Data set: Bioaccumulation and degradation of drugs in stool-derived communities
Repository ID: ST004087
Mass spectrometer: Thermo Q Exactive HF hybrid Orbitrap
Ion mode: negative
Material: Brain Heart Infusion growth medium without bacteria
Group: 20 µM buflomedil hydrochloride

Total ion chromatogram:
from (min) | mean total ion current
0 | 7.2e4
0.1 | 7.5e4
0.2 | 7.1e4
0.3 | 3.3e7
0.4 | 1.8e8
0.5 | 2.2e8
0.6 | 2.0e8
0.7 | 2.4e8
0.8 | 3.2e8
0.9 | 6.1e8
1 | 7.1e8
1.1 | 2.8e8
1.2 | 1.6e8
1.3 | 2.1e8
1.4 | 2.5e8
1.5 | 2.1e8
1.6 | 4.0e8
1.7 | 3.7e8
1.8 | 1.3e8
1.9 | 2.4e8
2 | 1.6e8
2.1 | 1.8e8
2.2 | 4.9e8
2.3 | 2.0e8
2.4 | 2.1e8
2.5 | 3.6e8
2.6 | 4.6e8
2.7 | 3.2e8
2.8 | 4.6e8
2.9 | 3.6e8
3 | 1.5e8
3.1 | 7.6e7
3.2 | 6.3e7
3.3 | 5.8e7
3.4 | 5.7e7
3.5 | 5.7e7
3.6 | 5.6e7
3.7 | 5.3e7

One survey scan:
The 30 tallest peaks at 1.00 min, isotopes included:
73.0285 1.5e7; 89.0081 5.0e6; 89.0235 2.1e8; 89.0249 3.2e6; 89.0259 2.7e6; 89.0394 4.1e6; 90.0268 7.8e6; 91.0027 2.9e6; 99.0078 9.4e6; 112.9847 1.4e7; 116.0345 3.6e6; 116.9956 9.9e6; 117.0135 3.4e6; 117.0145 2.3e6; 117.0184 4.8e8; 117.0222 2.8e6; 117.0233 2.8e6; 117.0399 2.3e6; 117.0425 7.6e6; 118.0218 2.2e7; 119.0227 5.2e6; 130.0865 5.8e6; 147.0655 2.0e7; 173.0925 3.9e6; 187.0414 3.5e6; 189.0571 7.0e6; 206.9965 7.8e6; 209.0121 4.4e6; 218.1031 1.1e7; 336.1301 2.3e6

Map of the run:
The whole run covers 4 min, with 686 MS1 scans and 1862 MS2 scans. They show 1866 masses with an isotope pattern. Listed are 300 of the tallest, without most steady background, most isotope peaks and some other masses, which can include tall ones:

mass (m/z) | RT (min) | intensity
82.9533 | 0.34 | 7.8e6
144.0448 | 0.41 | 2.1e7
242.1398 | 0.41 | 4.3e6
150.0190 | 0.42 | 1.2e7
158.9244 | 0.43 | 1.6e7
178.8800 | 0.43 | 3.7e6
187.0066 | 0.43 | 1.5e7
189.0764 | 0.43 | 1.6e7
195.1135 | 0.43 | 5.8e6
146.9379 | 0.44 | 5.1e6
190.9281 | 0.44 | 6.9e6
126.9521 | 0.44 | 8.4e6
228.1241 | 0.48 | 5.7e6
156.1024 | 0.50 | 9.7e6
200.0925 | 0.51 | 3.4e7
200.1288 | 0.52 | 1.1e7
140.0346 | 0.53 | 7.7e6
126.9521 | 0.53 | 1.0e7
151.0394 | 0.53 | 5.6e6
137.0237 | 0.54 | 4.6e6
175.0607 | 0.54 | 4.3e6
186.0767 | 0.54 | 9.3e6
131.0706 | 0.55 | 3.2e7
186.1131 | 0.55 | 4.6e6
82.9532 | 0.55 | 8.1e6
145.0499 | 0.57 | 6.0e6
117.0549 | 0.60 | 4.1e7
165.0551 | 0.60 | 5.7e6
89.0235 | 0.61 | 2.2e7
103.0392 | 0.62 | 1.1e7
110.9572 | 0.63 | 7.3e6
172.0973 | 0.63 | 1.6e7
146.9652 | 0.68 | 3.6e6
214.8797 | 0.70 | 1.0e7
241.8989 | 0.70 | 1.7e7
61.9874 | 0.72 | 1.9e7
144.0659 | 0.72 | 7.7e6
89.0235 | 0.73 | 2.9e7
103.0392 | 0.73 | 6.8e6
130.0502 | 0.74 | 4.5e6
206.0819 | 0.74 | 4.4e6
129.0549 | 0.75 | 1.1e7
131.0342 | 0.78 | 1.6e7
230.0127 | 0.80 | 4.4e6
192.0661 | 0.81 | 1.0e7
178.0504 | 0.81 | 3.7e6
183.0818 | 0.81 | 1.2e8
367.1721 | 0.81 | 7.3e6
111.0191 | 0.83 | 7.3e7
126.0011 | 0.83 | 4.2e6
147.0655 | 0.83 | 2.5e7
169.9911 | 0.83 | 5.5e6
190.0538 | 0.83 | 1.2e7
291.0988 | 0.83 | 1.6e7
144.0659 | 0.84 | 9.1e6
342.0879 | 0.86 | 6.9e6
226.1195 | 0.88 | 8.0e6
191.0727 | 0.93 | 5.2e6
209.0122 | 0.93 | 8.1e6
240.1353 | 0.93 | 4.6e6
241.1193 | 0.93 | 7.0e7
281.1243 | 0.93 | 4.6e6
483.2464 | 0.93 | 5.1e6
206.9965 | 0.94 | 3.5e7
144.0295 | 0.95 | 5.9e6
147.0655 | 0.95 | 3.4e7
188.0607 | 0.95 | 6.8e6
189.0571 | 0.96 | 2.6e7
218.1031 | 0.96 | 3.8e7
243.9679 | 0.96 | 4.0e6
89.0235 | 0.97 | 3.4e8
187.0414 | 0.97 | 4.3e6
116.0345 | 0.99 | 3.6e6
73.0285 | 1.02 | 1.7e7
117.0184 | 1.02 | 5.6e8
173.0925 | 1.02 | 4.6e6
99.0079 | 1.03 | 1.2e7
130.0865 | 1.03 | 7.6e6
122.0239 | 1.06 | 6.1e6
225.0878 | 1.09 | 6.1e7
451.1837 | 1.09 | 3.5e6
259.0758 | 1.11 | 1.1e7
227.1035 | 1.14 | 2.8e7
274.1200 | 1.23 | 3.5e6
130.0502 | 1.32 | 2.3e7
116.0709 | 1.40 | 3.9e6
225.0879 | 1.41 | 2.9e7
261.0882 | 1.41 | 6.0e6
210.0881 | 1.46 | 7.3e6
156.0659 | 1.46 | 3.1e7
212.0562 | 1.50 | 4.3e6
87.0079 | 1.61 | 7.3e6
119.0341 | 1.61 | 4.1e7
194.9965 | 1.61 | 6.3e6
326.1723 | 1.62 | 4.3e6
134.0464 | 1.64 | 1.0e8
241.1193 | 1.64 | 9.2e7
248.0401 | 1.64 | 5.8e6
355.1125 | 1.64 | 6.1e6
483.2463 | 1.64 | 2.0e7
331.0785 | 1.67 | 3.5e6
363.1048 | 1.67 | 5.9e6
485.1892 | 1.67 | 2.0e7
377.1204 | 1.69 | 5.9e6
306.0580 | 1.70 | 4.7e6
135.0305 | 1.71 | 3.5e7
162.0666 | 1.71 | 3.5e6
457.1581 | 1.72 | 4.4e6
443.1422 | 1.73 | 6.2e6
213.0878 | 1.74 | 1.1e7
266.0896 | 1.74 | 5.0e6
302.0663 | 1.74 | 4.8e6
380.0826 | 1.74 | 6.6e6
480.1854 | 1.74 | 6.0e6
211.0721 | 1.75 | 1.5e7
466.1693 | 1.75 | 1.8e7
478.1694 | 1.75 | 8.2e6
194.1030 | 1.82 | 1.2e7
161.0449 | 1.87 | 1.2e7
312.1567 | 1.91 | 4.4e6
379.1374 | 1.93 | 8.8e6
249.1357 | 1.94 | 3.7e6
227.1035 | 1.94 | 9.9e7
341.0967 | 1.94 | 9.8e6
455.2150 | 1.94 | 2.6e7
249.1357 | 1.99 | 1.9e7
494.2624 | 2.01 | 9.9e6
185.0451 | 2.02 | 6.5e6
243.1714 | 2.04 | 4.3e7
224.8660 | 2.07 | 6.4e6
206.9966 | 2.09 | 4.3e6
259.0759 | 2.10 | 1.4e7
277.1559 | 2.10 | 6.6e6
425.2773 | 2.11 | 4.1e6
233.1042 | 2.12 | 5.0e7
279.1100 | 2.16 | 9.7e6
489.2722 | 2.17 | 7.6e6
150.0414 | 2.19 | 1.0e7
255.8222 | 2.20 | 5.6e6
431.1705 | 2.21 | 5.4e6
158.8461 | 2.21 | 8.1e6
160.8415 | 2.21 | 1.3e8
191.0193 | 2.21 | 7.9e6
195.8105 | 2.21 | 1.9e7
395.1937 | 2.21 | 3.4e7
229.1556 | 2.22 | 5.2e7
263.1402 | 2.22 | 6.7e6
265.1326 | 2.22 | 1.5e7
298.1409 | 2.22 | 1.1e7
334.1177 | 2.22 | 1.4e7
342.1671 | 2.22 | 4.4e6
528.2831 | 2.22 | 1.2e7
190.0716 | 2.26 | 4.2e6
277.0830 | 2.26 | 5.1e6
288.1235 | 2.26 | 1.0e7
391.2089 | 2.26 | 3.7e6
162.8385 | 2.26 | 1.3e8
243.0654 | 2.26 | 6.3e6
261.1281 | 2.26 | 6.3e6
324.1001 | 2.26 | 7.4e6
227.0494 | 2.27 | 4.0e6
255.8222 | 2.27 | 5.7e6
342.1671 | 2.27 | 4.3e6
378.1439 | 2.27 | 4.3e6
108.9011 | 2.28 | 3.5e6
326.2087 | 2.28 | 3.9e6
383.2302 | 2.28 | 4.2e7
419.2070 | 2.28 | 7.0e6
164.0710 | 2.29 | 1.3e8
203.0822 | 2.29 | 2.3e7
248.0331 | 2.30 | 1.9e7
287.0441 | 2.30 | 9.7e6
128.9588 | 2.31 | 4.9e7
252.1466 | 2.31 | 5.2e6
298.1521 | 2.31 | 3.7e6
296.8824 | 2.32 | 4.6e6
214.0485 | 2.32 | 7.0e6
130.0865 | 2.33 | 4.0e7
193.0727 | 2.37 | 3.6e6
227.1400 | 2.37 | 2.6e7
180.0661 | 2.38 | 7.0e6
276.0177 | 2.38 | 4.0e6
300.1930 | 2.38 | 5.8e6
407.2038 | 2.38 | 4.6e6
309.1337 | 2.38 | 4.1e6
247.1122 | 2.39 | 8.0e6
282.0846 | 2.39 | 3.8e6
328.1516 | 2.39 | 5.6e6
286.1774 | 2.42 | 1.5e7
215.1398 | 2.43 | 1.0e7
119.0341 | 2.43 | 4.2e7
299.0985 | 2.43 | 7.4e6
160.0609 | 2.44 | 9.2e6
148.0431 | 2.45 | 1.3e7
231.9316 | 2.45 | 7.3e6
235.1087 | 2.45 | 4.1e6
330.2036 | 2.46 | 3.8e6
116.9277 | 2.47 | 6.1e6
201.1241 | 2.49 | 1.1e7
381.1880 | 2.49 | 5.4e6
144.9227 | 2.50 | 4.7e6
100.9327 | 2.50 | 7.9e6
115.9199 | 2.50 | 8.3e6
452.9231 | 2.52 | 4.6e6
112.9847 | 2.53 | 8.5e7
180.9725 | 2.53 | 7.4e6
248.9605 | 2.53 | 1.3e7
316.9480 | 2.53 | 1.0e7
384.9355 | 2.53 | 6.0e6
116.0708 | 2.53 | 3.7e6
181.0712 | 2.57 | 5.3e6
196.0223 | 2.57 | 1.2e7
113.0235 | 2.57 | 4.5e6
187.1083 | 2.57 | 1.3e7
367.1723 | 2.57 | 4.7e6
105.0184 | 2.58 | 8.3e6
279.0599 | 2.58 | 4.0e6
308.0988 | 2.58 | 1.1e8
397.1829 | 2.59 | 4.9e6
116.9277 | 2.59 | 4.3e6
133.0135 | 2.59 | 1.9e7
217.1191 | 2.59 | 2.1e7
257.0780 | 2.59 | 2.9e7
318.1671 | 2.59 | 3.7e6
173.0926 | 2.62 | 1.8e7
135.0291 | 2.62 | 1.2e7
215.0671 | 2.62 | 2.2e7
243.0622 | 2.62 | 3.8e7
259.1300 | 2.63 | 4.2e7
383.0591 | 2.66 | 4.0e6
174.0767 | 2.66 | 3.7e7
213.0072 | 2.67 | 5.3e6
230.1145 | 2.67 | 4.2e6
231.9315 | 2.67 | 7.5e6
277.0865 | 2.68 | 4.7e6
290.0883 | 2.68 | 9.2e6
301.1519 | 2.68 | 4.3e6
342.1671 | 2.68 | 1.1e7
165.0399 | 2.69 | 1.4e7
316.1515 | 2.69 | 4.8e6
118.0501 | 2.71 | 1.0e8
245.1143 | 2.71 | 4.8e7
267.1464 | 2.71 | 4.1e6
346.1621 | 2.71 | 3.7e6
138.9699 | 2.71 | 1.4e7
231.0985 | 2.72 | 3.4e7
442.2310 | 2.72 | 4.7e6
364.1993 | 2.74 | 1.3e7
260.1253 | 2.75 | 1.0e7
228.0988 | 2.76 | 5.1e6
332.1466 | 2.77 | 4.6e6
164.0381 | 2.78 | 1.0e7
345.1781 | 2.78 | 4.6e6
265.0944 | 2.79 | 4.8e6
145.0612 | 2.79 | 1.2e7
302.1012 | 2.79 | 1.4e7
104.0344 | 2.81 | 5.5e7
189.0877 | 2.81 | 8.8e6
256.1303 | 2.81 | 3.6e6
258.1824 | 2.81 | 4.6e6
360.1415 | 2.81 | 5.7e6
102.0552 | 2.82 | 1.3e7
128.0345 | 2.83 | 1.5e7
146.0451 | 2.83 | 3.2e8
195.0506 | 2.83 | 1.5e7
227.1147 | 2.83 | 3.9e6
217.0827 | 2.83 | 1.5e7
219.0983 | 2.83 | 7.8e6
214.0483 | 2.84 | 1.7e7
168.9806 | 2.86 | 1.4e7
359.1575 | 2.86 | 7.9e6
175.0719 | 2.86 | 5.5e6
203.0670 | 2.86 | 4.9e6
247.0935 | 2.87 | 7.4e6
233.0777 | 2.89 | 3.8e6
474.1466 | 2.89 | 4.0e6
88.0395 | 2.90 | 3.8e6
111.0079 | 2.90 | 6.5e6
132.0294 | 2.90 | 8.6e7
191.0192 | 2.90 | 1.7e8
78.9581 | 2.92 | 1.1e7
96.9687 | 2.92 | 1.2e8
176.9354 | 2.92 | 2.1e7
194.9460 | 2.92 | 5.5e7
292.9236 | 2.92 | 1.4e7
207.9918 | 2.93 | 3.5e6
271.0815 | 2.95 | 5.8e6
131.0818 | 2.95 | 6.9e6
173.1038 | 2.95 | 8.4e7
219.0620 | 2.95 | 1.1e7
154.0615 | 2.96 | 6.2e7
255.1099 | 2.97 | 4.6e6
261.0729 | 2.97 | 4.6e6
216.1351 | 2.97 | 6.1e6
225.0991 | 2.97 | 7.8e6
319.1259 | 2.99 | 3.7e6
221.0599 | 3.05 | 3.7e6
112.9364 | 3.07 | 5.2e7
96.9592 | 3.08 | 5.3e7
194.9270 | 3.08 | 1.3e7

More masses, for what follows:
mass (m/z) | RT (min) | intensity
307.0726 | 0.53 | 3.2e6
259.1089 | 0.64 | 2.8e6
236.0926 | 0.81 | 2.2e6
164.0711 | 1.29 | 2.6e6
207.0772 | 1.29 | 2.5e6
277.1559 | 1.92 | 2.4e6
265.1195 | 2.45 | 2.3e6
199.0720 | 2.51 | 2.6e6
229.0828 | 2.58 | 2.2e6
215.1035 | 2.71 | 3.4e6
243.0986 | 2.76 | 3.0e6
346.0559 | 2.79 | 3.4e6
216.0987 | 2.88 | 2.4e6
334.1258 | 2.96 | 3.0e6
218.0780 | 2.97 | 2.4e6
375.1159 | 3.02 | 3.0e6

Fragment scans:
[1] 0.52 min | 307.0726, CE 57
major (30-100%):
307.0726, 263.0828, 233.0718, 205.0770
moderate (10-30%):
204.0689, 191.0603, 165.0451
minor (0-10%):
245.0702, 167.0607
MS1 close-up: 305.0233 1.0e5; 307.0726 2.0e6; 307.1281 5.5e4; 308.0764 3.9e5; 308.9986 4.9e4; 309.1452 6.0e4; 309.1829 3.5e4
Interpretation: Likely Flazin, O=C(O)c1cc2c([nH]c3ccccc32)c(-c2ccc(CO)o2)n1 (C17H12N2O4, [M-H]-).
Fragment ions: 167.0607 C11H7N2- (loss of C6H4O4); 191.0603 C13H7N2- (loss of C4H4O4); 205.0770 C14H9N2- (loss of C3H2O4); 233.0718 C15H9N2O- (loss of C2H2O3); 263.0828 C16H11N2O2- (loss of CO2); 307.0726 precursor
Chance of each structure for C17H12N2O4 [M-H]-: Flazin, O=C(O)c1cc2c([nH]c3ccccc32)c(-c2ccc(CO)o2)n1 (75%); something else (25%)

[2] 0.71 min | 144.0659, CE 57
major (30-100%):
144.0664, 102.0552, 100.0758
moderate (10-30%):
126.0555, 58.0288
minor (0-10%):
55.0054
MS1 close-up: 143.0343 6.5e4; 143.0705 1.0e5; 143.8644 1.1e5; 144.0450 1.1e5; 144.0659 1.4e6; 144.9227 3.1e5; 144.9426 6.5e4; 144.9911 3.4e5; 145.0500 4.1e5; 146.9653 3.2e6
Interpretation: Likely 4-acetamidobutanoate, CC(=O)NCCCC(=O)O (C6H11NO3, [M-H]-).
Fragment ions: 58.0288 C2H4NO- (loss of C4H6O2); 100.0758 C5H10NO- (loss of CO2); 102.0552 C4H8NO2- (loss of C2H2O); 126.0555 C6H8NO2- (loss of H2O); 144.0664 precursor
Chance of each structure for C6H11NO3 [M-H]-: 4-acetamidobutanoate, CC(=O)NCCCC(=O)O (89%); something else (11%)

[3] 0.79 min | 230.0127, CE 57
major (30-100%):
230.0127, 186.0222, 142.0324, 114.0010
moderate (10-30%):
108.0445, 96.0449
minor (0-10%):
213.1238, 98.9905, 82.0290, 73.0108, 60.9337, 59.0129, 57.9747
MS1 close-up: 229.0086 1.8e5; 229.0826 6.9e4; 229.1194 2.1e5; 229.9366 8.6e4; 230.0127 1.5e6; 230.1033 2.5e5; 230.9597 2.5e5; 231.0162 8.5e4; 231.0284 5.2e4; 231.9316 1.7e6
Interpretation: Tentatively O=C(O)C1CSC2(C(=O)O)CCC(=O)N12 (C8H9NO5S, [M-H]-). Class: Carboxylic acids and derivatives.
Fragment ions: 57.9747 CNS- (loss of C7H8O5); 59.0129 C2H3O2- (loss of C6H5NO3S); 73.0108 C3H5S- (loss of C5H3NO5); 82.0290 C4H4NO- (loss of C4H4O4S); 96.0449 C5H6NO- (loss of C3H2O4S); 98.9905 C4H3OS- (loss of C4H5NO4); 108.0445 C6H6NO- (loss of C2H2O4S); 114.0010 C4H4NOS- (loss of C4H4O4); 142.0324 C6H8NOS- (loss of C2O4); 186.0222 C7H8NO3S- (loss of CO2); 230.0127 precursor
Chance of each structure for C8H9NO5S [M-H]-: O=C(O)C1CSC2(C(=O)O)CCC(=O)N12 (54%); something else (46%)

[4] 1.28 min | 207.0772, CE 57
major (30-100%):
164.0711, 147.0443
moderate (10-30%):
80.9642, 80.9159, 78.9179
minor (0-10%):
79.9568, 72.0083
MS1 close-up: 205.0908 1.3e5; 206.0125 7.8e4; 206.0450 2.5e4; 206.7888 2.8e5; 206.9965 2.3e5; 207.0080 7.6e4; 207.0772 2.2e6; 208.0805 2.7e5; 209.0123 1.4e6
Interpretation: Likely N-carbamoylphenylalanine, NC(=O)NC(Cc1ccccc1)C(=O)O (C10H12N2O3, [M-H]-).
Fragment ions: 72.0083 C2H2NO2- (loss of C8H9NO); 147.0443 C9H7O2- (loss of CH4N2O); 164.0711 C9H10NO2- (loss of HNCO)
Chance of each structure for C10H12N2O3 [M-H]-: N-carbamoylphenylalanine, NC(=O)NC(Cc1ccccc1)C(=O)O (77%); something else (23%)

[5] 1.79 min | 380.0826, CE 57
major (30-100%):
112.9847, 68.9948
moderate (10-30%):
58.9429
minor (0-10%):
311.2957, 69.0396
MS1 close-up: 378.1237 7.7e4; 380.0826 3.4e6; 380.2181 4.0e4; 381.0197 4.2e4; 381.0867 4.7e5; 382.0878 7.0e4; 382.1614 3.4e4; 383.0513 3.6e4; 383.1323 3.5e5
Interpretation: Likely Adenosine, Nc1ncnc2c1ncn2C1OC(CO)C(O)C1O (C10H13N5O4, [M+CF3COO]-). Another ion of the same compound would help confirm this.
Fragment ions: 68.9948 CF3-; 112.9847 C2F3O2-

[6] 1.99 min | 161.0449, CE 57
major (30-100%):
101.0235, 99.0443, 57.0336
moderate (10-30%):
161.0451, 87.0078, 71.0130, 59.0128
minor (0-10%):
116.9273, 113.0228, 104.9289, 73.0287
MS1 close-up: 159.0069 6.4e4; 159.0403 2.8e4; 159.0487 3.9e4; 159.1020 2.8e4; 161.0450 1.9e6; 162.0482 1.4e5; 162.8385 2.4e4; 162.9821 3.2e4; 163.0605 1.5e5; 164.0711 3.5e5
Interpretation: [M-H]-, C6H10O5, C(=O)(O)CC(C)(O)CC(=O)O, Meglutol [level 2].
Fragment ions: 57.0336 C3H5O- (loss of C3H4O4); 59.0128 C2H3O2- acetate or sugar cross-ring ion; 73.0287 C3H5O2- (loss of C3H4O3); 99.0443 C5H7O2- (loss of CH2O3); 101.0235 C4H5O3- (loss of C2H4O2); 161.0451 precursor

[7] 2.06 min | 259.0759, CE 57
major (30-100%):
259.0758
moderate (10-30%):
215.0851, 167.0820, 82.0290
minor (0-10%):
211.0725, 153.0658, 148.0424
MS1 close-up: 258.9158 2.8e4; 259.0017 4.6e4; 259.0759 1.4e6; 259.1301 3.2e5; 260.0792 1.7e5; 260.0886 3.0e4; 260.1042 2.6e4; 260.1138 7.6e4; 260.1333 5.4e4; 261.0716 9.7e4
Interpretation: [M-H]- of C10H16N2O4S; probably PyroGlu-Met, CSCCC(NC(=O)C1CCC(=O)N1)C(=O)O or a near isomer. Class: Carboxylic acids and derivatives.
Fragment ions: 82.0290 C4H4NO- (loss of C6H11NO3S); 148.0424 C5H10NO2S- (loss of C5H5NO2); 153.0658 C7H9N2O2- (loss of C3H6O2S); 167.0820 C8H11N2O2- (loss of C2H4O2S); 211.0725 C9H11N2O4- (loss of CH4S); 215.0851 C9H15N2O2S- (loss of CO2); 259.0758 precursor

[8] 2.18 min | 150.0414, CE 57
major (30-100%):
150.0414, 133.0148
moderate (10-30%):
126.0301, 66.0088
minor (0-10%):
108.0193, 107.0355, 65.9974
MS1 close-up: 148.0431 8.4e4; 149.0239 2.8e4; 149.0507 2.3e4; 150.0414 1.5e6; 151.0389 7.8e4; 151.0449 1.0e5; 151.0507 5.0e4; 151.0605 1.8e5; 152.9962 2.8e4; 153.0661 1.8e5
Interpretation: Level 2: guanine | C5H5N5O | [M-H]- | Nc1nc2nc[nH]c2c(=O)[nH]1 Isomers are not excluded.
Fragment ions: 107.0355 C4H3N4- (loss of HNCO); 108.0193 C4H2N3O- (loss of CH2N2); 150.0414 precursor

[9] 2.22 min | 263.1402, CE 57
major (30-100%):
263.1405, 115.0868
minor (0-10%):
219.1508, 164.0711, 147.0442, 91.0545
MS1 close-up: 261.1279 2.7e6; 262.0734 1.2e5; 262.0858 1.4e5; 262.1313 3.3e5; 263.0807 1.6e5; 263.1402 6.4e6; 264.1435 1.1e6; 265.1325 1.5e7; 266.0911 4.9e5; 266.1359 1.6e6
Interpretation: Neutral formula C14H20N2O3 ([M-H]-); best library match Valylphenylalanine, SMILES CC(C)C(N)C(=O)NC(Cc1ccccc1)C(=O)O.
Fragment ions: 91.0545 C7H7- (loss of C7H12N2O3); 115.0868 C5H11N2O- (loss of C9H8O2); 147.0442 C9H7O2- (loss of C5H12N2O); 164.0711 C9H10NO2- (loss of C5H9NO); 263.1405 precursor

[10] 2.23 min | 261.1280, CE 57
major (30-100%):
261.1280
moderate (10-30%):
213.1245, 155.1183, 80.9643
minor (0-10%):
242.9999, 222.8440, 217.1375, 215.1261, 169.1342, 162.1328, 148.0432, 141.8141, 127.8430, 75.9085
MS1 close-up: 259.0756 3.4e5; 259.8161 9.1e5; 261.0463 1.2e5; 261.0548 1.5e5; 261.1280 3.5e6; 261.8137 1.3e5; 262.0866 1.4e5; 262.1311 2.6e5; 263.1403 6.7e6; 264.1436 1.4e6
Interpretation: Tentatively Leu-met, CSCCC(NC(=O)C(N)CC(C)C)C(=O)O or a related isomer (C11H22N2O3S, [M-H]-). Class: Carboxylic acids and derivatives.
Fragment ions: 80.9643 HO3S- (loss of C11H20N2); 148.0432 C5H10NO2S- (loss of C6H11NO); 155.1183 C8H15N2O- (loss of C3H6O2S); 169.1342 C9H17N2O- (loss of C2H4O2S); 213.1245 C10H17N2O3- (loss of CH4S); 217.1375 C10H21N2OS- (loss of CO2); 261.1280 precursor
Chance of each structure for C11H22N2O3S [M-H]-: H-Ile-Met-OH, CCC(C)C(N)C(=O)NC(CCSC)C(=O)O (18%); Leu-met, CSCCC(NC(=O)C(N)CC(C)C)C(=O)O (18%); something else (64%)

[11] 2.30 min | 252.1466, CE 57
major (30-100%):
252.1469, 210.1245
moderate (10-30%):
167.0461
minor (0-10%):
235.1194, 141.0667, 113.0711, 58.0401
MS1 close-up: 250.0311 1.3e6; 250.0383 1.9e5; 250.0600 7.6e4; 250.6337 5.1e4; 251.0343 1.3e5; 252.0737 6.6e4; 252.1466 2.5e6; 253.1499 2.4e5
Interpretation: Tentatively Verpacamide A, NC(N)=NCCCC1NC(=O)C2CCCN2C1=O or a related isomer (C11H19N5O2, [M-H]-).
Fragment ions: 113.0711 C5H9N2O- (loss of C6H9N3O); 141.0667 C6H9N2O2- (loss of C5H9N3); 210.1245 C10H16N3O2- (loss of CH2N2); 235.1194 C11H15N4O2- (loss of NH3); 252.1469 precursor

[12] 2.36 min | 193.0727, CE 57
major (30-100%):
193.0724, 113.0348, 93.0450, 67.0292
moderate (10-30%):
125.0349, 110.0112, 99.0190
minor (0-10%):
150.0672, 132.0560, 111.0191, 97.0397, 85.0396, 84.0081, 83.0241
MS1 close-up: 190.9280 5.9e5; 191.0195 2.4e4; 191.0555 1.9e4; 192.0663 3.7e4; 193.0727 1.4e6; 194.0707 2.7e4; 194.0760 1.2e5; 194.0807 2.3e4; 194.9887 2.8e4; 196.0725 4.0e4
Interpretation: Tentatively Cyclo(-Gly-His), O=C1CNC(=O)C(Cc2cnc[nH]2)N1 or a related isomer (C8H10N4O2, [M-H]-).
Fragment ions: 67.0292 C3H3N2- (loss of C5H6N2O2); 83.0241 C3H3N2O- (loss of C5H6N2O); 84.0081 C3H2NO2- (loss of C5H7N3); 93.0450 C5H5N2- (loss of C3H4N2O2); 99.0190 C3H3N2O2- (loss of C5H6N2); 111.0191 C4H3N2O2- (loss of C4H6N2); 113.0348 C4H5N2O2- (loss of C4H4N2); 125.0349 C5H5N2O2- (loss of C3H4N2); 150.0672 C7H8N3O- (loss of HNCO); 193.0724 precursor

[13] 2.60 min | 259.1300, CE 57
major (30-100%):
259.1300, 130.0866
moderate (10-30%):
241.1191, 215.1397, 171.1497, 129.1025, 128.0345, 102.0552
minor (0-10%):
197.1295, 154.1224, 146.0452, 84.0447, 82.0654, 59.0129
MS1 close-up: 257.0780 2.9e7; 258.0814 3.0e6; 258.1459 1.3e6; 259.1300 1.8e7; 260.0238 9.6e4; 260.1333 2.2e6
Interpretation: Tentatively Leu-Glu, CC(C)CC(N)C(=O)NC(CCC(=O)O)C(=O)O or a related isomer (C11H20N2O5, [M-H]-).
Fragment ions: 82.0654 C5H8N- (loss of C6H11NO5); 84.0447 C4H6NO- (loss of C7H13NO4); 102.0552 C4H8NO2- (loss of C7H11NO3); 128.0345 C5H6NO3- (loss of C6H13NO2); 129.1025 C6H13N2O- (loss of C5H6O4); 130.0866 C6H12NO2- (loss of C5H7NO3); 146.0452 C5H8NO4- (loss of C6H11NO); 154.1224 C9H16NO- (loss of C2H3NO4); 171.1497 C9H19N2O- (loss of C2O4); 197.1295 C10H17N2O2- (loss of CH2O3); 215.1397 C10H19N2O3- (loss of CO2); 241.1191 C11H17N2O4- (loss of H2O); 259.1300 precursor
Chance of each structure for C11H20N2O5 [M-H]-: Leu-Glu, CC(C)CC(N)C(=O)NC(CCC(=O)O)C(=O)O (10%); Isoleucylglutamate, CCC(C)C(N)C(=O)NC(CCC(=O)O)C(=O)O (7%); something else (83%)

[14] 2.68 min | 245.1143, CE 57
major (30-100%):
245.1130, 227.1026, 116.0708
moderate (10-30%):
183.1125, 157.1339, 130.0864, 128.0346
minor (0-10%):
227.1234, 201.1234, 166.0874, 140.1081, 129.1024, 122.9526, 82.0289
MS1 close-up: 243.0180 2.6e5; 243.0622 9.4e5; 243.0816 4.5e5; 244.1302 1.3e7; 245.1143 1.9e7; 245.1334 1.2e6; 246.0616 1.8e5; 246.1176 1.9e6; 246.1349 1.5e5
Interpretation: Level 3: C10H18N2O5 | [M-H]- | Val-Glu or isomer | CC(C)C(N)C(=O)NC(CCC(=O)O)C(=O)O.
Fragment ions: 116.0708 C5H10NO2- (loss of C5H7NO3); 128.0346 C5H6NO3- (loss of C5H11NO2); 157.1339 C8H17N2O- (loss of C2O4); 183.1125 C9H15N2O2- (loss of CH2O3); 201.1234 C9H17N2O3- (loss of CO2); 227.1026 C10H15N2O4- (loss of H2O); 245.1130 precursor

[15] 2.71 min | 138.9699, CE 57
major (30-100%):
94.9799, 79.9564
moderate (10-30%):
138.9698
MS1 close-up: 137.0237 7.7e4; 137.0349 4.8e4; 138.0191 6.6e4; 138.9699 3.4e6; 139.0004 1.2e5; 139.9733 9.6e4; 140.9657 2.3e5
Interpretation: Likely Sulfoacetic acid, O=C(O)CS(=O)(=O)O (C2H4O5S, [M-H]-).
Fragment ions: 94.9799 CH3O3S- (loss of CO2); 138.9698 precursor
Chance of each structure for C2H4O5S [M-H]-: Sulfoacetic acid, O=C(O)CS(=O)(=O)O (80%); something else (20%)

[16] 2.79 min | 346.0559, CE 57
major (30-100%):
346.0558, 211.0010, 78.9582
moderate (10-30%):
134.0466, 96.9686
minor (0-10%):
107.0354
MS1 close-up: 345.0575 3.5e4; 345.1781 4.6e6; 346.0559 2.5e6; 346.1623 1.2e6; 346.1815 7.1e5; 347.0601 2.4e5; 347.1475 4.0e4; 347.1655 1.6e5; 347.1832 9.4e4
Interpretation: Neutral formula C10H14N5O7P ([M-H]-); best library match 3'-AMP, SMILES Nc1ncnc2c1ncn2C1OC(CO)C(OP(=O)(O)O)C1O.
Fragment ions: 78.9582 O3P- metaphosphate; 96.9686 H2O4P- dihydrogen phosphate; 346.0558 precursor

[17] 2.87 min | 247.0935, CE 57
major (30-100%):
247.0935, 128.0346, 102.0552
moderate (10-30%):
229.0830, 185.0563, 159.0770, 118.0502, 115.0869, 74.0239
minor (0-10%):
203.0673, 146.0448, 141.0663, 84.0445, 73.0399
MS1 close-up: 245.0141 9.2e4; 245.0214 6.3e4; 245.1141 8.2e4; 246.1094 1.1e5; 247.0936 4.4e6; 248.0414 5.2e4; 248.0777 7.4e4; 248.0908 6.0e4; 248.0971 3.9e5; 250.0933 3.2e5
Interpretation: Tentatively Thr-Glu, CC(O)C(N)C(=O)NC(CCC(=O)O)C(=O)O or a related isomer (C9H16N2O6, [M-H]-). Class: Carboxylic acids and derivatives.
Fragment ions: 73.0399 C2H5N2O- (loss of C7H10O5); 74.0239 C2H4NO2- (loss of C7H11NO4); 84.0445 C4H6NO- (loss of C5H9NO5); 102.0552 C4H8NO2- (loss of C5H7NO4); 115.0869 C5H11N2O- (loss of C4H4O5); 118.0502 C4H8NO3- (loss of C5H7NO3); 128.0346 C5H6NO3- (loss of C4H9NO3); 141.0663 C6H9N2O2- (loss of C3H6O4); 146.0448 C5H8NO4- (loss of C4H7NO2); 159.0770 C6H11N2O3- (loss of C3H4O3); 185.0563 C7H9N2O4- (loss of C2H6O2); 203.0673 C7H11N2O5- (loss of C2H4O); 229.0830 C9H13N2O5- (loss of H2O); 247.0935 precursor

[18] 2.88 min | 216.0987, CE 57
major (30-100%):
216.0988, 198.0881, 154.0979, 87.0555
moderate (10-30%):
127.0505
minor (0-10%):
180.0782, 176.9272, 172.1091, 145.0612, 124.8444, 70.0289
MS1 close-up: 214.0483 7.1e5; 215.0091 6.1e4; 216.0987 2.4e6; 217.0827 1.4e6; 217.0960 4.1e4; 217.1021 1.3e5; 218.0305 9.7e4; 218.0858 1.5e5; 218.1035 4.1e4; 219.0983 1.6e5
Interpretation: Alanyl-l-glutamine, C8H15N3O4, [M-H]-, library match (level 2). SMILES CC(N)C(=O)NC(CCC(N)=O)C(=O)O.
Fragment ions: 87.0555 C3H7N2O- (loss of C5H7NO3); 127.0505 C5H7N2O2- (loss of C3H7NO2); 145.0612 C5H9N2O3- (loss of C3H5NO); 154.0979 C7H12N3O- (loss of CH2O3); 172.1091 C7H14N3O2- (loss of CO2); 180.0782 C8H10N3O2- (loss of 2 H2O); 198.0881 C8H12N3O3- (loss of H2O); 216.0988 precursor

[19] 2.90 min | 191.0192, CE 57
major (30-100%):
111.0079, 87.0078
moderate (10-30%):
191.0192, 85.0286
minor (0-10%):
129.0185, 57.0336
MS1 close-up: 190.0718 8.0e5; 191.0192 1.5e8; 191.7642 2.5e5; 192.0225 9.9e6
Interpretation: C6H8O7, seen as [M-H]-. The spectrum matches Citric acid, O=C(O)CC(O)(CC(=O)O)C(=O)O (MSI level 2).
Fragment ions: 57.0336 C3H5O- (loss of C3H2O6); 85.0286 C4H5O2- (loss of C2H2O5); 87.0078 C3H3O3- (loss of C3H4O4); 111.0079 C5H3O3- (loss of CH4O4); 129.0185 C5H5O4- (loss of CH2O3); 191.0192 precursor

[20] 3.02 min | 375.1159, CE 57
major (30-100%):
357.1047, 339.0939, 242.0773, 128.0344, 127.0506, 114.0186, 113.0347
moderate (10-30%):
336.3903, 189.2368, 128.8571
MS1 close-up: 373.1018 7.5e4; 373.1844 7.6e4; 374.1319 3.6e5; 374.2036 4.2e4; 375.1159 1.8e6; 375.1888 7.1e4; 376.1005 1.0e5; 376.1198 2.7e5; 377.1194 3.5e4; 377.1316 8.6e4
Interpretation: [M-H]- of C13H20N4O9; probably Asp-Glu-Asn, NC(=O)CC(NC(=O)C(CCC(=O)O)NC(=O)C(N)CC(=O)O)C(=O)O or a near isomer.
Fragment ions: 113.0347 C4H5N2O2-; 114.0186 C4H4NO3-; 127.0506 C5H7N2O2-; 128.0344 C5H6NO3-; 242.0773 C9H12N3O5- (loss of C4H7NO4); 339.0939 C13H15N4O7- (loss of 2 H2O); 357.1047 C13H17N4O8- (loss of H2O)

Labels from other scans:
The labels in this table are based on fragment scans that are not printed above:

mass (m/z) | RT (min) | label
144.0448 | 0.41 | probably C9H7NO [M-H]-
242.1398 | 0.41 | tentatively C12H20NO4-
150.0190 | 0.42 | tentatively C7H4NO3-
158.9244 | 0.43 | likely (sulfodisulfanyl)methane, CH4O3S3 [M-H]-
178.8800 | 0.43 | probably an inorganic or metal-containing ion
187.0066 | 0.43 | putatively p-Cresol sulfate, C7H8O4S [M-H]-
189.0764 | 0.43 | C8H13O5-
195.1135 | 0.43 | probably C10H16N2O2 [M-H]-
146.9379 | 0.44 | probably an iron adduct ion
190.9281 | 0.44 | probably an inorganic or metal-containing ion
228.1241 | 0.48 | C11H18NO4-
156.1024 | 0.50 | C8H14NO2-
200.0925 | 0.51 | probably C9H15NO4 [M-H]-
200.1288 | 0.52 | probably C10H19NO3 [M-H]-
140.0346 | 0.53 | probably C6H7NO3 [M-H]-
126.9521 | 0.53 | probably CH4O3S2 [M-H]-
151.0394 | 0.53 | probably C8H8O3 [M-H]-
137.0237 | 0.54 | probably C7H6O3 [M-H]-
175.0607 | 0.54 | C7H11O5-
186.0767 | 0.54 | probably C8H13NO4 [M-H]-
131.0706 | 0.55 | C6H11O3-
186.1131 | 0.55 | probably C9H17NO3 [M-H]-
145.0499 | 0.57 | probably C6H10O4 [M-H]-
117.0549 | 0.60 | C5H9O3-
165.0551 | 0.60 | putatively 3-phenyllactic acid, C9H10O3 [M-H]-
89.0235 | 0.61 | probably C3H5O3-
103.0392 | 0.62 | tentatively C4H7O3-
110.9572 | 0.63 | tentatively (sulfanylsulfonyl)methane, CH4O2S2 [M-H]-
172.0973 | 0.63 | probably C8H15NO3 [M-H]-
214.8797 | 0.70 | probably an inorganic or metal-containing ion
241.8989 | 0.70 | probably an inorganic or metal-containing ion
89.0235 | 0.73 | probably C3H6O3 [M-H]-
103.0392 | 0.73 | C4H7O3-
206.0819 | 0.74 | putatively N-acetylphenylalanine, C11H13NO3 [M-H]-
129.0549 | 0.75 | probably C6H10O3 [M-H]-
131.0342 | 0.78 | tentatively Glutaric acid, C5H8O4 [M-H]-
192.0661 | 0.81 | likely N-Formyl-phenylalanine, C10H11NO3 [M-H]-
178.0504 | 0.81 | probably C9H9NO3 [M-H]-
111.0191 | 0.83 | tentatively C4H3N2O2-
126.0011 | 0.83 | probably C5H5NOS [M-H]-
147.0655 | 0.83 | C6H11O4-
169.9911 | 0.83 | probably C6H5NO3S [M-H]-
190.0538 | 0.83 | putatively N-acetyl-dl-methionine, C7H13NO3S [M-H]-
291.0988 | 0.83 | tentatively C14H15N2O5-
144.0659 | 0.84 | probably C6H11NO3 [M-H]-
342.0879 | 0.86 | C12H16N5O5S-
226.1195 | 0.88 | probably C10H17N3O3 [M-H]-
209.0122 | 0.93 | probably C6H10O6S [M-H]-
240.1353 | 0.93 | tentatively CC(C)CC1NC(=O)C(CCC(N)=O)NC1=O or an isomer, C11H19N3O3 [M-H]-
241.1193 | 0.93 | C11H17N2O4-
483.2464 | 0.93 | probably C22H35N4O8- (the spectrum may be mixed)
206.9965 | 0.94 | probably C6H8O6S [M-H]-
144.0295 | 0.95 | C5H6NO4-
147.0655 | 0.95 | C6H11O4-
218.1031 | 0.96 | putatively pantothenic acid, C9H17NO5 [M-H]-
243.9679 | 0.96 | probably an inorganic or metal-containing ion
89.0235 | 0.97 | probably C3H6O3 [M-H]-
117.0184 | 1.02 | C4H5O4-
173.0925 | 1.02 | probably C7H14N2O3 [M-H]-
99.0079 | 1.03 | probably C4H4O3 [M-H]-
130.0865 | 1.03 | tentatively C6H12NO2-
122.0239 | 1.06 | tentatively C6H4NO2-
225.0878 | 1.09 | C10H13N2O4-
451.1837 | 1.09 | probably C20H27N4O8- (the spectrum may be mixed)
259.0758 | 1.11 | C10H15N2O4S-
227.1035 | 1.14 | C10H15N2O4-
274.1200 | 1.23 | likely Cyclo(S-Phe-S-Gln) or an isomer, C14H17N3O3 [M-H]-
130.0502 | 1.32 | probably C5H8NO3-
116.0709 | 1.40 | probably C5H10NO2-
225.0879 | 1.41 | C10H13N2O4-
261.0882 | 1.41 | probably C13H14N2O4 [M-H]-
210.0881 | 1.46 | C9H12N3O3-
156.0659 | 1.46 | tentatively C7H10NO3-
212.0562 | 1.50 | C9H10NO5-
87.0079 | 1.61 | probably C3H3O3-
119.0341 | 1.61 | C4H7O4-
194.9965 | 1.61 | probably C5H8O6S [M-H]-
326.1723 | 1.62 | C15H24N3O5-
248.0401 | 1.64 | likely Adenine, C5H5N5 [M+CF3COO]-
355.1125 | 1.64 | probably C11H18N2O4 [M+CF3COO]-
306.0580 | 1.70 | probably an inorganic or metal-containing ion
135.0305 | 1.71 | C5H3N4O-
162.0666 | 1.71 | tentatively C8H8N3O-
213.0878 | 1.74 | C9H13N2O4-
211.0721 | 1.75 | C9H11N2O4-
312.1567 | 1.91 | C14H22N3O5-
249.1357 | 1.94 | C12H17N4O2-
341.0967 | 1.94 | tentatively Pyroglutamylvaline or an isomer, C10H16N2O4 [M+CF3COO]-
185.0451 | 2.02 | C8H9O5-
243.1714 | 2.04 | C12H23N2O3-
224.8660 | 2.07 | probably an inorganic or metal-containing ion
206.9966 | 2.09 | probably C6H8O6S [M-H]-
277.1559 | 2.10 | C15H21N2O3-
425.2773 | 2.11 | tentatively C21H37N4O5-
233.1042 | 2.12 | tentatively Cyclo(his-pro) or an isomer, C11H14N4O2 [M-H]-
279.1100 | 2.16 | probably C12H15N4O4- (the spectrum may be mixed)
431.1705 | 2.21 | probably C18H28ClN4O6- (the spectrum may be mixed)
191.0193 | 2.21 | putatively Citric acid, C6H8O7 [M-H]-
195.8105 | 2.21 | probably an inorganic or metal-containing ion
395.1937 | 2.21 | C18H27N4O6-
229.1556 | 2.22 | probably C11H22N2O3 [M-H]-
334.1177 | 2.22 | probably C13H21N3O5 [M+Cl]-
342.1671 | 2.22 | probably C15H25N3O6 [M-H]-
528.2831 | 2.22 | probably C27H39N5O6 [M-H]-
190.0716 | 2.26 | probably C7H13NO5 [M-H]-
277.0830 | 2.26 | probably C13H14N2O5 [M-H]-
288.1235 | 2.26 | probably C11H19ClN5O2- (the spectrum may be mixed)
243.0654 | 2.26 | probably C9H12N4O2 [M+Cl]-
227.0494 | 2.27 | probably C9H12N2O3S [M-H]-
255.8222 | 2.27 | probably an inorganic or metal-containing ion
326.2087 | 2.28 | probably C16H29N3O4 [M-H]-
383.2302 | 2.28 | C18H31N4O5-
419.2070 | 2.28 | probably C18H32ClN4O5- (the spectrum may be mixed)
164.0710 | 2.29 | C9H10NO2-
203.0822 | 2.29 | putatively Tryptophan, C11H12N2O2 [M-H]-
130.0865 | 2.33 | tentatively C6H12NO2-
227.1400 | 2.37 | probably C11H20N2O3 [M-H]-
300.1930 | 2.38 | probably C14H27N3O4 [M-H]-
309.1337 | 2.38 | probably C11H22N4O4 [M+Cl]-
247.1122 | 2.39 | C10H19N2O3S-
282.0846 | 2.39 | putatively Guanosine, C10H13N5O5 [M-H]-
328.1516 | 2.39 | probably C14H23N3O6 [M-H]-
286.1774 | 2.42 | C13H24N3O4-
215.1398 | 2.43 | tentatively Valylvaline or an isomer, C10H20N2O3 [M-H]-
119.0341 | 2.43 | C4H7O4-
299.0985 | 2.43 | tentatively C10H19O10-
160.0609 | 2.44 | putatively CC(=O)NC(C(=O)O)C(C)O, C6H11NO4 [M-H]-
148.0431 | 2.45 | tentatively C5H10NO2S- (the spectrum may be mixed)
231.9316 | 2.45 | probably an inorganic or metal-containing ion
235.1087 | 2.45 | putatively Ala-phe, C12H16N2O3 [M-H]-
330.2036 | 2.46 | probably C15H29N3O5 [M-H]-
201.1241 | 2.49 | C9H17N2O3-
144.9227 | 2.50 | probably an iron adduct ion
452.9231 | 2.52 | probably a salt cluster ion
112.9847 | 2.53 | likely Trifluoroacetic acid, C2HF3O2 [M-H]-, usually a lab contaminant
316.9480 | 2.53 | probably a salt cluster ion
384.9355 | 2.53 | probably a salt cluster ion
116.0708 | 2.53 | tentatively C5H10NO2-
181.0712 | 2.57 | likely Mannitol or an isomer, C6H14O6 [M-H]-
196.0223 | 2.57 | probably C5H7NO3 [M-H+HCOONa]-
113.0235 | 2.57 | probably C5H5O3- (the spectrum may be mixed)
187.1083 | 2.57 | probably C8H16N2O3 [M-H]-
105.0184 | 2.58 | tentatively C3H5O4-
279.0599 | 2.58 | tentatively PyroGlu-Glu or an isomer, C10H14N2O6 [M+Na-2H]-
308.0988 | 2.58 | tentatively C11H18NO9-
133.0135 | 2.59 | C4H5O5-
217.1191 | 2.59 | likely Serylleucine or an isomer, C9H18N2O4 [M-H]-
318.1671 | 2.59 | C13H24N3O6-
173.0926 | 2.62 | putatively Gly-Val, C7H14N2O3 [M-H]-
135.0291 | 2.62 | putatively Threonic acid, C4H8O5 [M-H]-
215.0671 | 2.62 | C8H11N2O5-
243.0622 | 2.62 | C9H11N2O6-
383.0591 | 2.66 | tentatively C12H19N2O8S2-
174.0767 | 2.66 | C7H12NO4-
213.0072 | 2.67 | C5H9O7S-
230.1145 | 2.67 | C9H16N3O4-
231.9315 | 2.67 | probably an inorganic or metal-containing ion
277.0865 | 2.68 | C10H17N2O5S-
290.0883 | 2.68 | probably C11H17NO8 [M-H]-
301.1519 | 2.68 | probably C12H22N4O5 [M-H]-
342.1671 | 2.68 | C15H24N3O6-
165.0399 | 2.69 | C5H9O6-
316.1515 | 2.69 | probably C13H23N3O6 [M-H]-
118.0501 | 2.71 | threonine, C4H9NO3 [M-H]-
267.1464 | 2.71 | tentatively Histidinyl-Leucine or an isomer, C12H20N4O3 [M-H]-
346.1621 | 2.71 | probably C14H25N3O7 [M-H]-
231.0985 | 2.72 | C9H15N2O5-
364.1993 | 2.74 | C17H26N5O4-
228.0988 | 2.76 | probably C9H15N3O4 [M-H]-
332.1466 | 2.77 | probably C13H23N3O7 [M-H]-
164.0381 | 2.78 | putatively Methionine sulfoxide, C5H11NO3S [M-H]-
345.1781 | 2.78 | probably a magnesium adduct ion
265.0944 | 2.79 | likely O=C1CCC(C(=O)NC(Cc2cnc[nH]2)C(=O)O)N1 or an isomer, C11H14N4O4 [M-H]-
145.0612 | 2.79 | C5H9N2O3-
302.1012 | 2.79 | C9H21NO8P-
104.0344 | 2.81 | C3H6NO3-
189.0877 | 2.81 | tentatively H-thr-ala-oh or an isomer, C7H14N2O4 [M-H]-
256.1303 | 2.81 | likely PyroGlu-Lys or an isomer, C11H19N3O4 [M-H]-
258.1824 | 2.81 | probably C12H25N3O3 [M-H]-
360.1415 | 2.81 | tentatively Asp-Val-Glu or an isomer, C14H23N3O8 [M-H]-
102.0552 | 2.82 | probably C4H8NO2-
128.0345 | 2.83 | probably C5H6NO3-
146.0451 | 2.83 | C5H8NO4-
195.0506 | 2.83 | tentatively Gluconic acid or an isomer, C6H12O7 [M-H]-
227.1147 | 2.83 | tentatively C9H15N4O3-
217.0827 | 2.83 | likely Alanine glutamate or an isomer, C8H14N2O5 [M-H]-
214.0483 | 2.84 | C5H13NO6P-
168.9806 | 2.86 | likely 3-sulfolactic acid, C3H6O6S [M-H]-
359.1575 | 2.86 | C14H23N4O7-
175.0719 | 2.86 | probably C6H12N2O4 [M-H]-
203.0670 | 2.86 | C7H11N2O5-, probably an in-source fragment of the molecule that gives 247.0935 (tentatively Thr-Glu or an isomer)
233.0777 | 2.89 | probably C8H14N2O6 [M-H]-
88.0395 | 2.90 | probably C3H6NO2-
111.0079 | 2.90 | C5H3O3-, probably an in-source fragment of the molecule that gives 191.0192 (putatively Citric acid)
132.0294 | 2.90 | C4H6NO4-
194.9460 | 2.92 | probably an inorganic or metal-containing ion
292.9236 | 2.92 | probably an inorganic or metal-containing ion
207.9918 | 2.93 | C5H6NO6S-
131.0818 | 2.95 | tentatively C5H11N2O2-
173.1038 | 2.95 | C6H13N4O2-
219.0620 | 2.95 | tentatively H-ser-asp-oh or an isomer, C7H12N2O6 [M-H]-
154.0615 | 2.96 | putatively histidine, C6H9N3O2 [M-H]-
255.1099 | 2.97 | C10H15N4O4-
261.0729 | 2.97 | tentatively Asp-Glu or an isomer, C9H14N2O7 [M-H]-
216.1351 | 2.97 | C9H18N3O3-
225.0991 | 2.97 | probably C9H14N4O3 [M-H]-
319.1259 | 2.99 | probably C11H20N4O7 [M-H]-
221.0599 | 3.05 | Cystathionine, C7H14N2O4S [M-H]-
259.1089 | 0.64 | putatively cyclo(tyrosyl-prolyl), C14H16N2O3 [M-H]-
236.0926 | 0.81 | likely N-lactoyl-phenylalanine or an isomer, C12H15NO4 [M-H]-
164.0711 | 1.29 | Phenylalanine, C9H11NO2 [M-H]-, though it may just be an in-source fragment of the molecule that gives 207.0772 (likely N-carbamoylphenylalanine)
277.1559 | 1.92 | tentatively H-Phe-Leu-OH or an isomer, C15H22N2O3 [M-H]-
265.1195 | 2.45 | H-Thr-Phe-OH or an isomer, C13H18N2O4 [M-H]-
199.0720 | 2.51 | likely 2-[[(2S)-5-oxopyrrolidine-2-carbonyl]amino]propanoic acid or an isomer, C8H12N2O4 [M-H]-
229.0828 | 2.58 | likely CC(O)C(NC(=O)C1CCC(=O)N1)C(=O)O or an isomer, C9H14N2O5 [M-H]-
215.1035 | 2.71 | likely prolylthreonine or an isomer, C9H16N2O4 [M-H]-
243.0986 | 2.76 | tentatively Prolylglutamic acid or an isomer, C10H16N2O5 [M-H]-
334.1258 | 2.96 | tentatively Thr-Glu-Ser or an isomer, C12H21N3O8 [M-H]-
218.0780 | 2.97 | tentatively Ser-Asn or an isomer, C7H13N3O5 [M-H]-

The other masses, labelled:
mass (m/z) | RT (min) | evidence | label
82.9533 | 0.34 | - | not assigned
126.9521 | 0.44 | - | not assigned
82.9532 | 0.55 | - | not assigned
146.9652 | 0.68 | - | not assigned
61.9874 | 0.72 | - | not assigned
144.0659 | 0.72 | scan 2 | likely 4-acetamidobutanoate, C6H11NO3 [M-H]-
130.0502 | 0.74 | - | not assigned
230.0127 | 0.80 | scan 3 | tentatively O=C(O)C1CSC2(C(=O)O)CCC(=O)N12, C8H9NO5S [M-H]-
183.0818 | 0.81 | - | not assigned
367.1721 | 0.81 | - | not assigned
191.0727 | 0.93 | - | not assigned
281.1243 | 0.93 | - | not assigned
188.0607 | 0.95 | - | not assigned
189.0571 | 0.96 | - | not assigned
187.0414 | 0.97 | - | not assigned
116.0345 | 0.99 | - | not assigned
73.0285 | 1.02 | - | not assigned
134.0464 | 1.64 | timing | probably [M-H]- of the molecule that gives 248.0401 (likely Adenine)
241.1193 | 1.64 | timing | probably [M-H]- of the molecule that gives 355.1125 (C11H18N2O4)
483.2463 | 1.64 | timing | probably [2M-H]- of the molecule that gives 355.1125 (C11H18N2O4)
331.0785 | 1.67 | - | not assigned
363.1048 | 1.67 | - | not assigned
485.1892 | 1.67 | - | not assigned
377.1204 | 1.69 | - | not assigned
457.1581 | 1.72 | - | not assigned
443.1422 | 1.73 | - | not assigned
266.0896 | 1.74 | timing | probably [M-H]- of the molecule that gives 380.0826 (likely Adenosine)
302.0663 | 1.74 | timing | probably [M+Cl]- of the molecule that gives 380.0826 (likely Adenosine)
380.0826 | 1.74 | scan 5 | likely Adenosine, C10H13N5O4 [M+CF3COO]-
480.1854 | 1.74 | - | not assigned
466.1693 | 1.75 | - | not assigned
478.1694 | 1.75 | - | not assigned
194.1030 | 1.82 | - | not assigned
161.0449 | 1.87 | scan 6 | putatively Meglutol, C6H10O5 [M-H]-
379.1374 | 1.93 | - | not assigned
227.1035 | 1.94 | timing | probably [M-H]- of the molecule that gives 341.0967 (tentatively Pyroglutamylvaline or an isomer)
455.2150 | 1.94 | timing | probably [2M-H]- of the molecule that gives 341.0967 (tentatively Pyroglutamylvaline or an isomer)
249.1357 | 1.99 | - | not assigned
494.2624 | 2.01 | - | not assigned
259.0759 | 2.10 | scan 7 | likely PyroGlu-Met or an isomer, C10H16N2O4S [M-H]-
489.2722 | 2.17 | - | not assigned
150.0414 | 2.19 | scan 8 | putatively guanine, C5H5N5O [M-H]-
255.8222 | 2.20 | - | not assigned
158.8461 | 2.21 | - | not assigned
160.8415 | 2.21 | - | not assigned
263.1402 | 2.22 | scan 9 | putatively Valylphenylalanine, C14H20N2O3 [M-H]-
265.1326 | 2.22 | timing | probably [M+Cl]- of the molecule that gives 229.1556 (C11H22N2O3)
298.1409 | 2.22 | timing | probably [M-H]- of the molecule that gives 334.1177 (C13H21N3O5)
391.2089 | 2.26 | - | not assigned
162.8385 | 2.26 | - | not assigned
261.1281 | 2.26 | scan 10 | tentatively Leu-met or an isomer, C11H22N2O3S [M-H]-
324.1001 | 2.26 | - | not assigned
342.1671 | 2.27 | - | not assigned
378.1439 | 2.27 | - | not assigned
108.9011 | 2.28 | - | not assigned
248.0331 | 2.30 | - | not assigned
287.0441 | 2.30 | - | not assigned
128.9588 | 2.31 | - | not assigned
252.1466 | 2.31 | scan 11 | tentatively Verpacamide A or an isomer, C11H19N5O2 [M-H]-
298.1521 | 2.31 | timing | probably [M+HCOO]- of the molecule that gives 252.1466 (tentatively Verpacamide A or an isomer)
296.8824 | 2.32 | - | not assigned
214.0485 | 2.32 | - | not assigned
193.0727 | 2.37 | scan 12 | tentatively Cyclo(-Gly-His) or an isomer, C8H10N4O2 [M-H]-
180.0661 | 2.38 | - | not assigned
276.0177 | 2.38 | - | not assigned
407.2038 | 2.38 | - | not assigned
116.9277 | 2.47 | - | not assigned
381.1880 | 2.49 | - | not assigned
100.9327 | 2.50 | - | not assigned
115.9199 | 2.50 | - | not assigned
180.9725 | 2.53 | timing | probably [M-H+HCOONa]- of the molecule that gives 112.9847 (likely Trifluoroacetic acid), usually a lab contaminant
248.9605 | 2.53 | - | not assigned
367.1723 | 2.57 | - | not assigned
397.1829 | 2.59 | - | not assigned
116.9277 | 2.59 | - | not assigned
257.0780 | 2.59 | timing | probably [M-H]- of the molecule that gives 279.0599 (tentatively PyroGlu-Glu or an isomer)
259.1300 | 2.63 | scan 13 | tentatively Leu-Glu or an isomer, C11H20N2O5 [M-H]-
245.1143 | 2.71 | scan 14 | tentatively Val-Glu or an isomer, C10H18N2O5 [M-H]-
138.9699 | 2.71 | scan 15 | likely Sulfoacetic acid, C2H4O5S [M-H]-
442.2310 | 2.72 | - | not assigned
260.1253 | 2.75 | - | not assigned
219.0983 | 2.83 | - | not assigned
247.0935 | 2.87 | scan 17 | tentatively Thr-Glu or an isomer, C9H16N2O6 [M-H]-
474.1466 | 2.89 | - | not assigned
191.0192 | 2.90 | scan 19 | putatively Citric acid, C6H8O7 [M-H]-
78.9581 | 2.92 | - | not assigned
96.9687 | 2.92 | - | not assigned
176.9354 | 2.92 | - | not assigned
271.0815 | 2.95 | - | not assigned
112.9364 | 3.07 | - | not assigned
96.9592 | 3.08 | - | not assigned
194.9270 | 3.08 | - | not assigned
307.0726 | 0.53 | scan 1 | likely Flazin, C17H12N2O4 [M-H]-
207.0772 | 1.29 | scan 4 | likely N-carbamoylphenylalanine, C10H12N2O3 [M-H]-
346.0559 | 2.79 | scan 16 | putatively 3'-AMP, C10H14N5O7P [M-H]-
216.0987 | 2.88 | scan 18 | putatively Alanyl-l-glutamine, C8H15N3O4 [M-H]-
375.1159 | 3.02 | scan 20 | likely Asp-Glu-Asn or an isomer, C13H20N4O9 [M-H]-

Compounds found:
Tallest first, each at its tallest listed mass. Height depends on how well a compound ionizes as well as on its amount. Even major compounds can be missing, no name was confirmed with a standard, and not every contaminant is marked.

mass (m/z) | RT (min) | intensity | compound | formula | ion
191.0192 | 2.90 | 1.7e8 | putatively Citric acid | C6H8O7 | [M-H]-
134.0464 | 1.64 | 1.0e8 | likely Adenine | C5H5N5 | probably [M-H]-
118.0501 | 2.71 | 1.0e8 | threonine | C4H9NO3 | [M-H]-
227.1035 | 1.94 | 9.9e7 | tentatively Pyroglutamylvaline or an isomer | C10H16N2O4 | probably [M-H]-
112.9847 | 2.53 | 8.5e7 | likely Trifluoroacetic acid, usually a lab contaminant | C2HF3O2 | [M-H]-
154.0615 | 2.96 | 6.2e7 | putatively histidine | C6H9N3O2 | [M-H]-
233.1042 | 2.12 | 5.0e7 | tentatively Cyclo(his-pro) or an isomer | C11H14N4O2 | [M-H]-
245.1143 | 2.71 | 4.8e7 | tentatively Val-Glu or an isomer | C10H18N2O5 | [M-H]-
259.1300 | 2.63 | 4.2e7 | tentatively Leu-Glu or an isomer | C11H20N2O5 | [M-H]-
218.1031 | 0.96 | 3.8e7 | putatively pantothenic acid | C9H17NO5 | [M-H]-
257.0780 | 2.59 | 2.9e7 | tentatively PyroGlu-Glu or an isomer | C10H14N2O6 | probably [M-H]-
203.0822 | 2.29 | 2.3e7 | putatively Tryptophan | C11H12N2O2 | [M-H]-
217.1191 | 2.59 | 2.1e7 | likely Serylleucine or an isomer | C9H18N2O4 | [M-H]-
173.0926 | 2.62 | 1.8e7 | putatively Gly-Val | C7H14N2O3 | [M-H]-
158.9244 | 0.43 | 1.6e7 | likely (sulfodisulfanyl)methane | CH4O3S3 | [M-H]-
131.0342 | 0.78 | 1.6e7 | tentatively Glutaric acid | C5H8O4 | [M-H]-
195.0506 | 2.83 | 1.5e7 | tentatively Gluconic acid or an isomer | C6H12O7 | [M-H]-
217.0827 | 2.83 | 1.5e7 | likely Alanine glutamate or an isomer | C8H14N2O5 | [M-H]-
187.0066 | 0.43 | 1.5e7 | putatively p-Cresol sulfate | C7H8O4S | [M-H]-
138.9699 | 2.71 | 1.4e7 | likely Sulfoacetic acid | C2H4O5S | [M-H]-
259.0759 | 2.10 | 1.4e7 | likely PyroGlu-Met or an isomer | C10H16N2O4S | [M-H]-
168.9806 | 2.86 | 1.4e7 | likely 3-sulfolactic acid | C3H6O6S | [M-H]-
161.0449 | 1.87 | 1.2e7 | putatively Meglutol | C6H10O5 | [M-H]-
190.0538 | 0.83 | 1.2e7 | putatively N-acetyl-dl-methionine | C7H13NO3S | [M-H]-
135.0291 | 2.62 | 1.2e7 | putatively Threonic acid | C4H8O5 | [M-H]-
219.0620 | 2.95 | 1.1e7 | tentatively H-ser-asp-oh or an isomer | C7H12N2O6 | [M-H]-
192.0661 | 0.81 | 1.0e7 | likely N-Formyl-phenylalanine | C10H11NO3 | [M-H]-
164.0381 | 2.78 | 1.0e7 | putatively Methionine sulfoxide | C5H11NO3S | [M-H]-
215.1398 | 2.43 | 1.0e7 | tentatively Valylvaline or an isomer | C10H20N2O3 | [M-H]-
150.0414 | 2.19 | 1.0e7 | putatively guanine | C5H5N5O | [M-H]-
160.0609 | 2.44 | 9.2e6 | putatively CC(=O)NC(C(=O)O)C(C)O | C6H11NO4 | [M-H]-
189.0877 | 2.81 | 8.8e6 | tentatively H-thr-ala-oh or an isomer | C7H14N2O4 | [M-H]-
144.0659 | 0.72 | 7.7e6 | likely 4-acetamidobutanoate | C6H11NO3 | [M-H]-
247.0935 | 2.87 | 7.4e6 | tentatively Thr-Glu or an isomer | C9H16N2O6 | [M-H]-
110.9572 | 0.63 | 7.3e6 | tentatively (sulfanylsulfonyl)methane | CH4O2S2 | [M-H]-
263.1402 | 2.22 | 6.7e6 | putatively Valylphenylalanine | C14H20N2O3 | [M-H]-
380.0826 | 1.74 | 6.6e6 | likely Adenosine | C10H13N5O4 | [M+CF3COO]-
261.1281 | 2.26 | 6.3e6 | tentatively Leu-met or an isomer | C11H22N2O3S | [M-H]-
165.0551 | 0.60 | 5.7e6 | putatively 3-phenyllactic acid | C9H10O3 | [M-H]-
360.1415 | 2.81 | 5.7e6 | tentatively Asp-Val-Glu or an isomer | C14H23N3O8 | [M-H]-
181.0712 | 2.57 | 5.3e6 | likely Mannitol or an isomer | C6H14O6 | [M-H]-
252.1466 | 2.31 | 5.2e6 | tentatively Verpacamide A or an isomer | C11H19N5O2 | [M-H]-
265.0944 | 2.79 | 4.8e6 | likely O=C1CCC(C(=O)NC(Cc2cnc[nH]2)C(=O)O)N1 or an isomer | C11H14N4O4 | [M-H]-
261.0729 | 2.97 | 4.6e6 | tentatively Asp-Glu or an isomer | C9H14N2O7 | [M-H]-
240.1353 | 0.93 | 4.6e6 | tentatively CC(C)CC1NC(=O)C(CCC(N)=O)NC1=O or an isomer | C11H19N3O3 | [M-H]-
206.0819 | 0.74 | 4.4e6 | putatively N-acetylphenylalanine | C11H13NO3 | [M-H]-
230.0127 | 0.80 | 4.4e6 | tentatively O=C(O)C1CSC2(C(=O)O)CCC(=O)N12 | C8H9NO5S | [M-H]-
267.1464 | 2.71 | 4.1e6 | tentatively Histidinyl-Leucine or an isomer | C12H20N4O3 | [M-H]-
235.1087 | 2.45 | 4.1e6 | putatively Ala-phe | C12H16N2O3 | [M-H]-
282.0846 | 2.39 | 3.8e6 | putatively Guanosine | C10H13N5O5 | [M-H]-
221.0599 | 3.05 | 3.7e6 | Cystathionine | C7H14N2O4S | [M-H]-
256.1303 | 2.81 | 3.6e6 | likely PyroGlu-Lys or an isomer | C11H19N3O4 | [M-H]-
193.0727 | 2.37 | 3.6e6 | tentatively Cyclo(-Gly-His) or an isomer | C8H10N4O2 | [M-H]-
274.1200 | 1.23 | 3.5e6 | likely Cyclo(S-Phe-S-Gln) or an isomer | C14H17N3O3 | [M-H]-
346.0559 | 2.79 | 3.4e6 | putatively 3'-AMP | C10H14N5O7P | [M-H]-
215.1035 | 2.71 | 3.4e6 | likely prolylthreonine or an isomer | C9H16N2O4 | [M-H]-
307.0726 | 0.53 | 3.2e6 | likely Flazin | C17H12N2O4 | [M-H]-
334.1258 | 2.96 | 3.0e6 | tentatively Thr-Glu-Ser or an isomer | C12H21N3O8 | [M-H]-
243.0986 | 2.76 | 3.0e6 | tentatively Prolylglutamic acid or an isomer | C10H16N2O5 | [M-H]-
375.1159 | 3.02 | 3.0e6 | likely Asp-Glu-Asn or an isomer | C13H20N4O9 | [M-H]-
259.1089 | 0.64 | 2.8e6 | putatively cyclo(tyrosyl-prolyl) | C14H16N2O3 | [M-H]-
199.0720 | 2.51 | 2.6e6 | likely 2-[[(2S)-5-oxopyrrolidine-2-carbonyl]amino]propanoic acid or an isomer | C8H12N2O4 | [M-H]-
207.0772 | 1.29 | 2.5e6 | likely N-carbamoylphenylalanine | C10H12N2O3 | [M-H]-
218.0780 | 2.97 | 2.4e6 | tentatively Ser-Asn or an isomer | C7H13N3O5 | [M-H]-
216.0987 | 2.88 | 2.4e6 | putatively Alanyl-l-glutamine | C8H15N3O4 | [M-H]-
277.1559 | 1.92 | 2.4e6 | tentatively H-Phe-Leu-OH or an isomer | C15H22N2O3 | [M-H]-
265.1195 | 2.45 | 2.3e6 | H-Thr-Phe-OH or an isomer | C13H18N2O4 | [M-H]-
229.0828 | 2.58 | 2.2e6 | likely CC(O)C(NC(=O)C1CCC(=O)N1)C(=O)O or an isomer | C9H14N2O5 | [M-H]-
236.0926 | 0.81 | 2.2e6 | likely N-lactoyl-phenylalanine or an isomer | C12H15NO4 | [M-H]-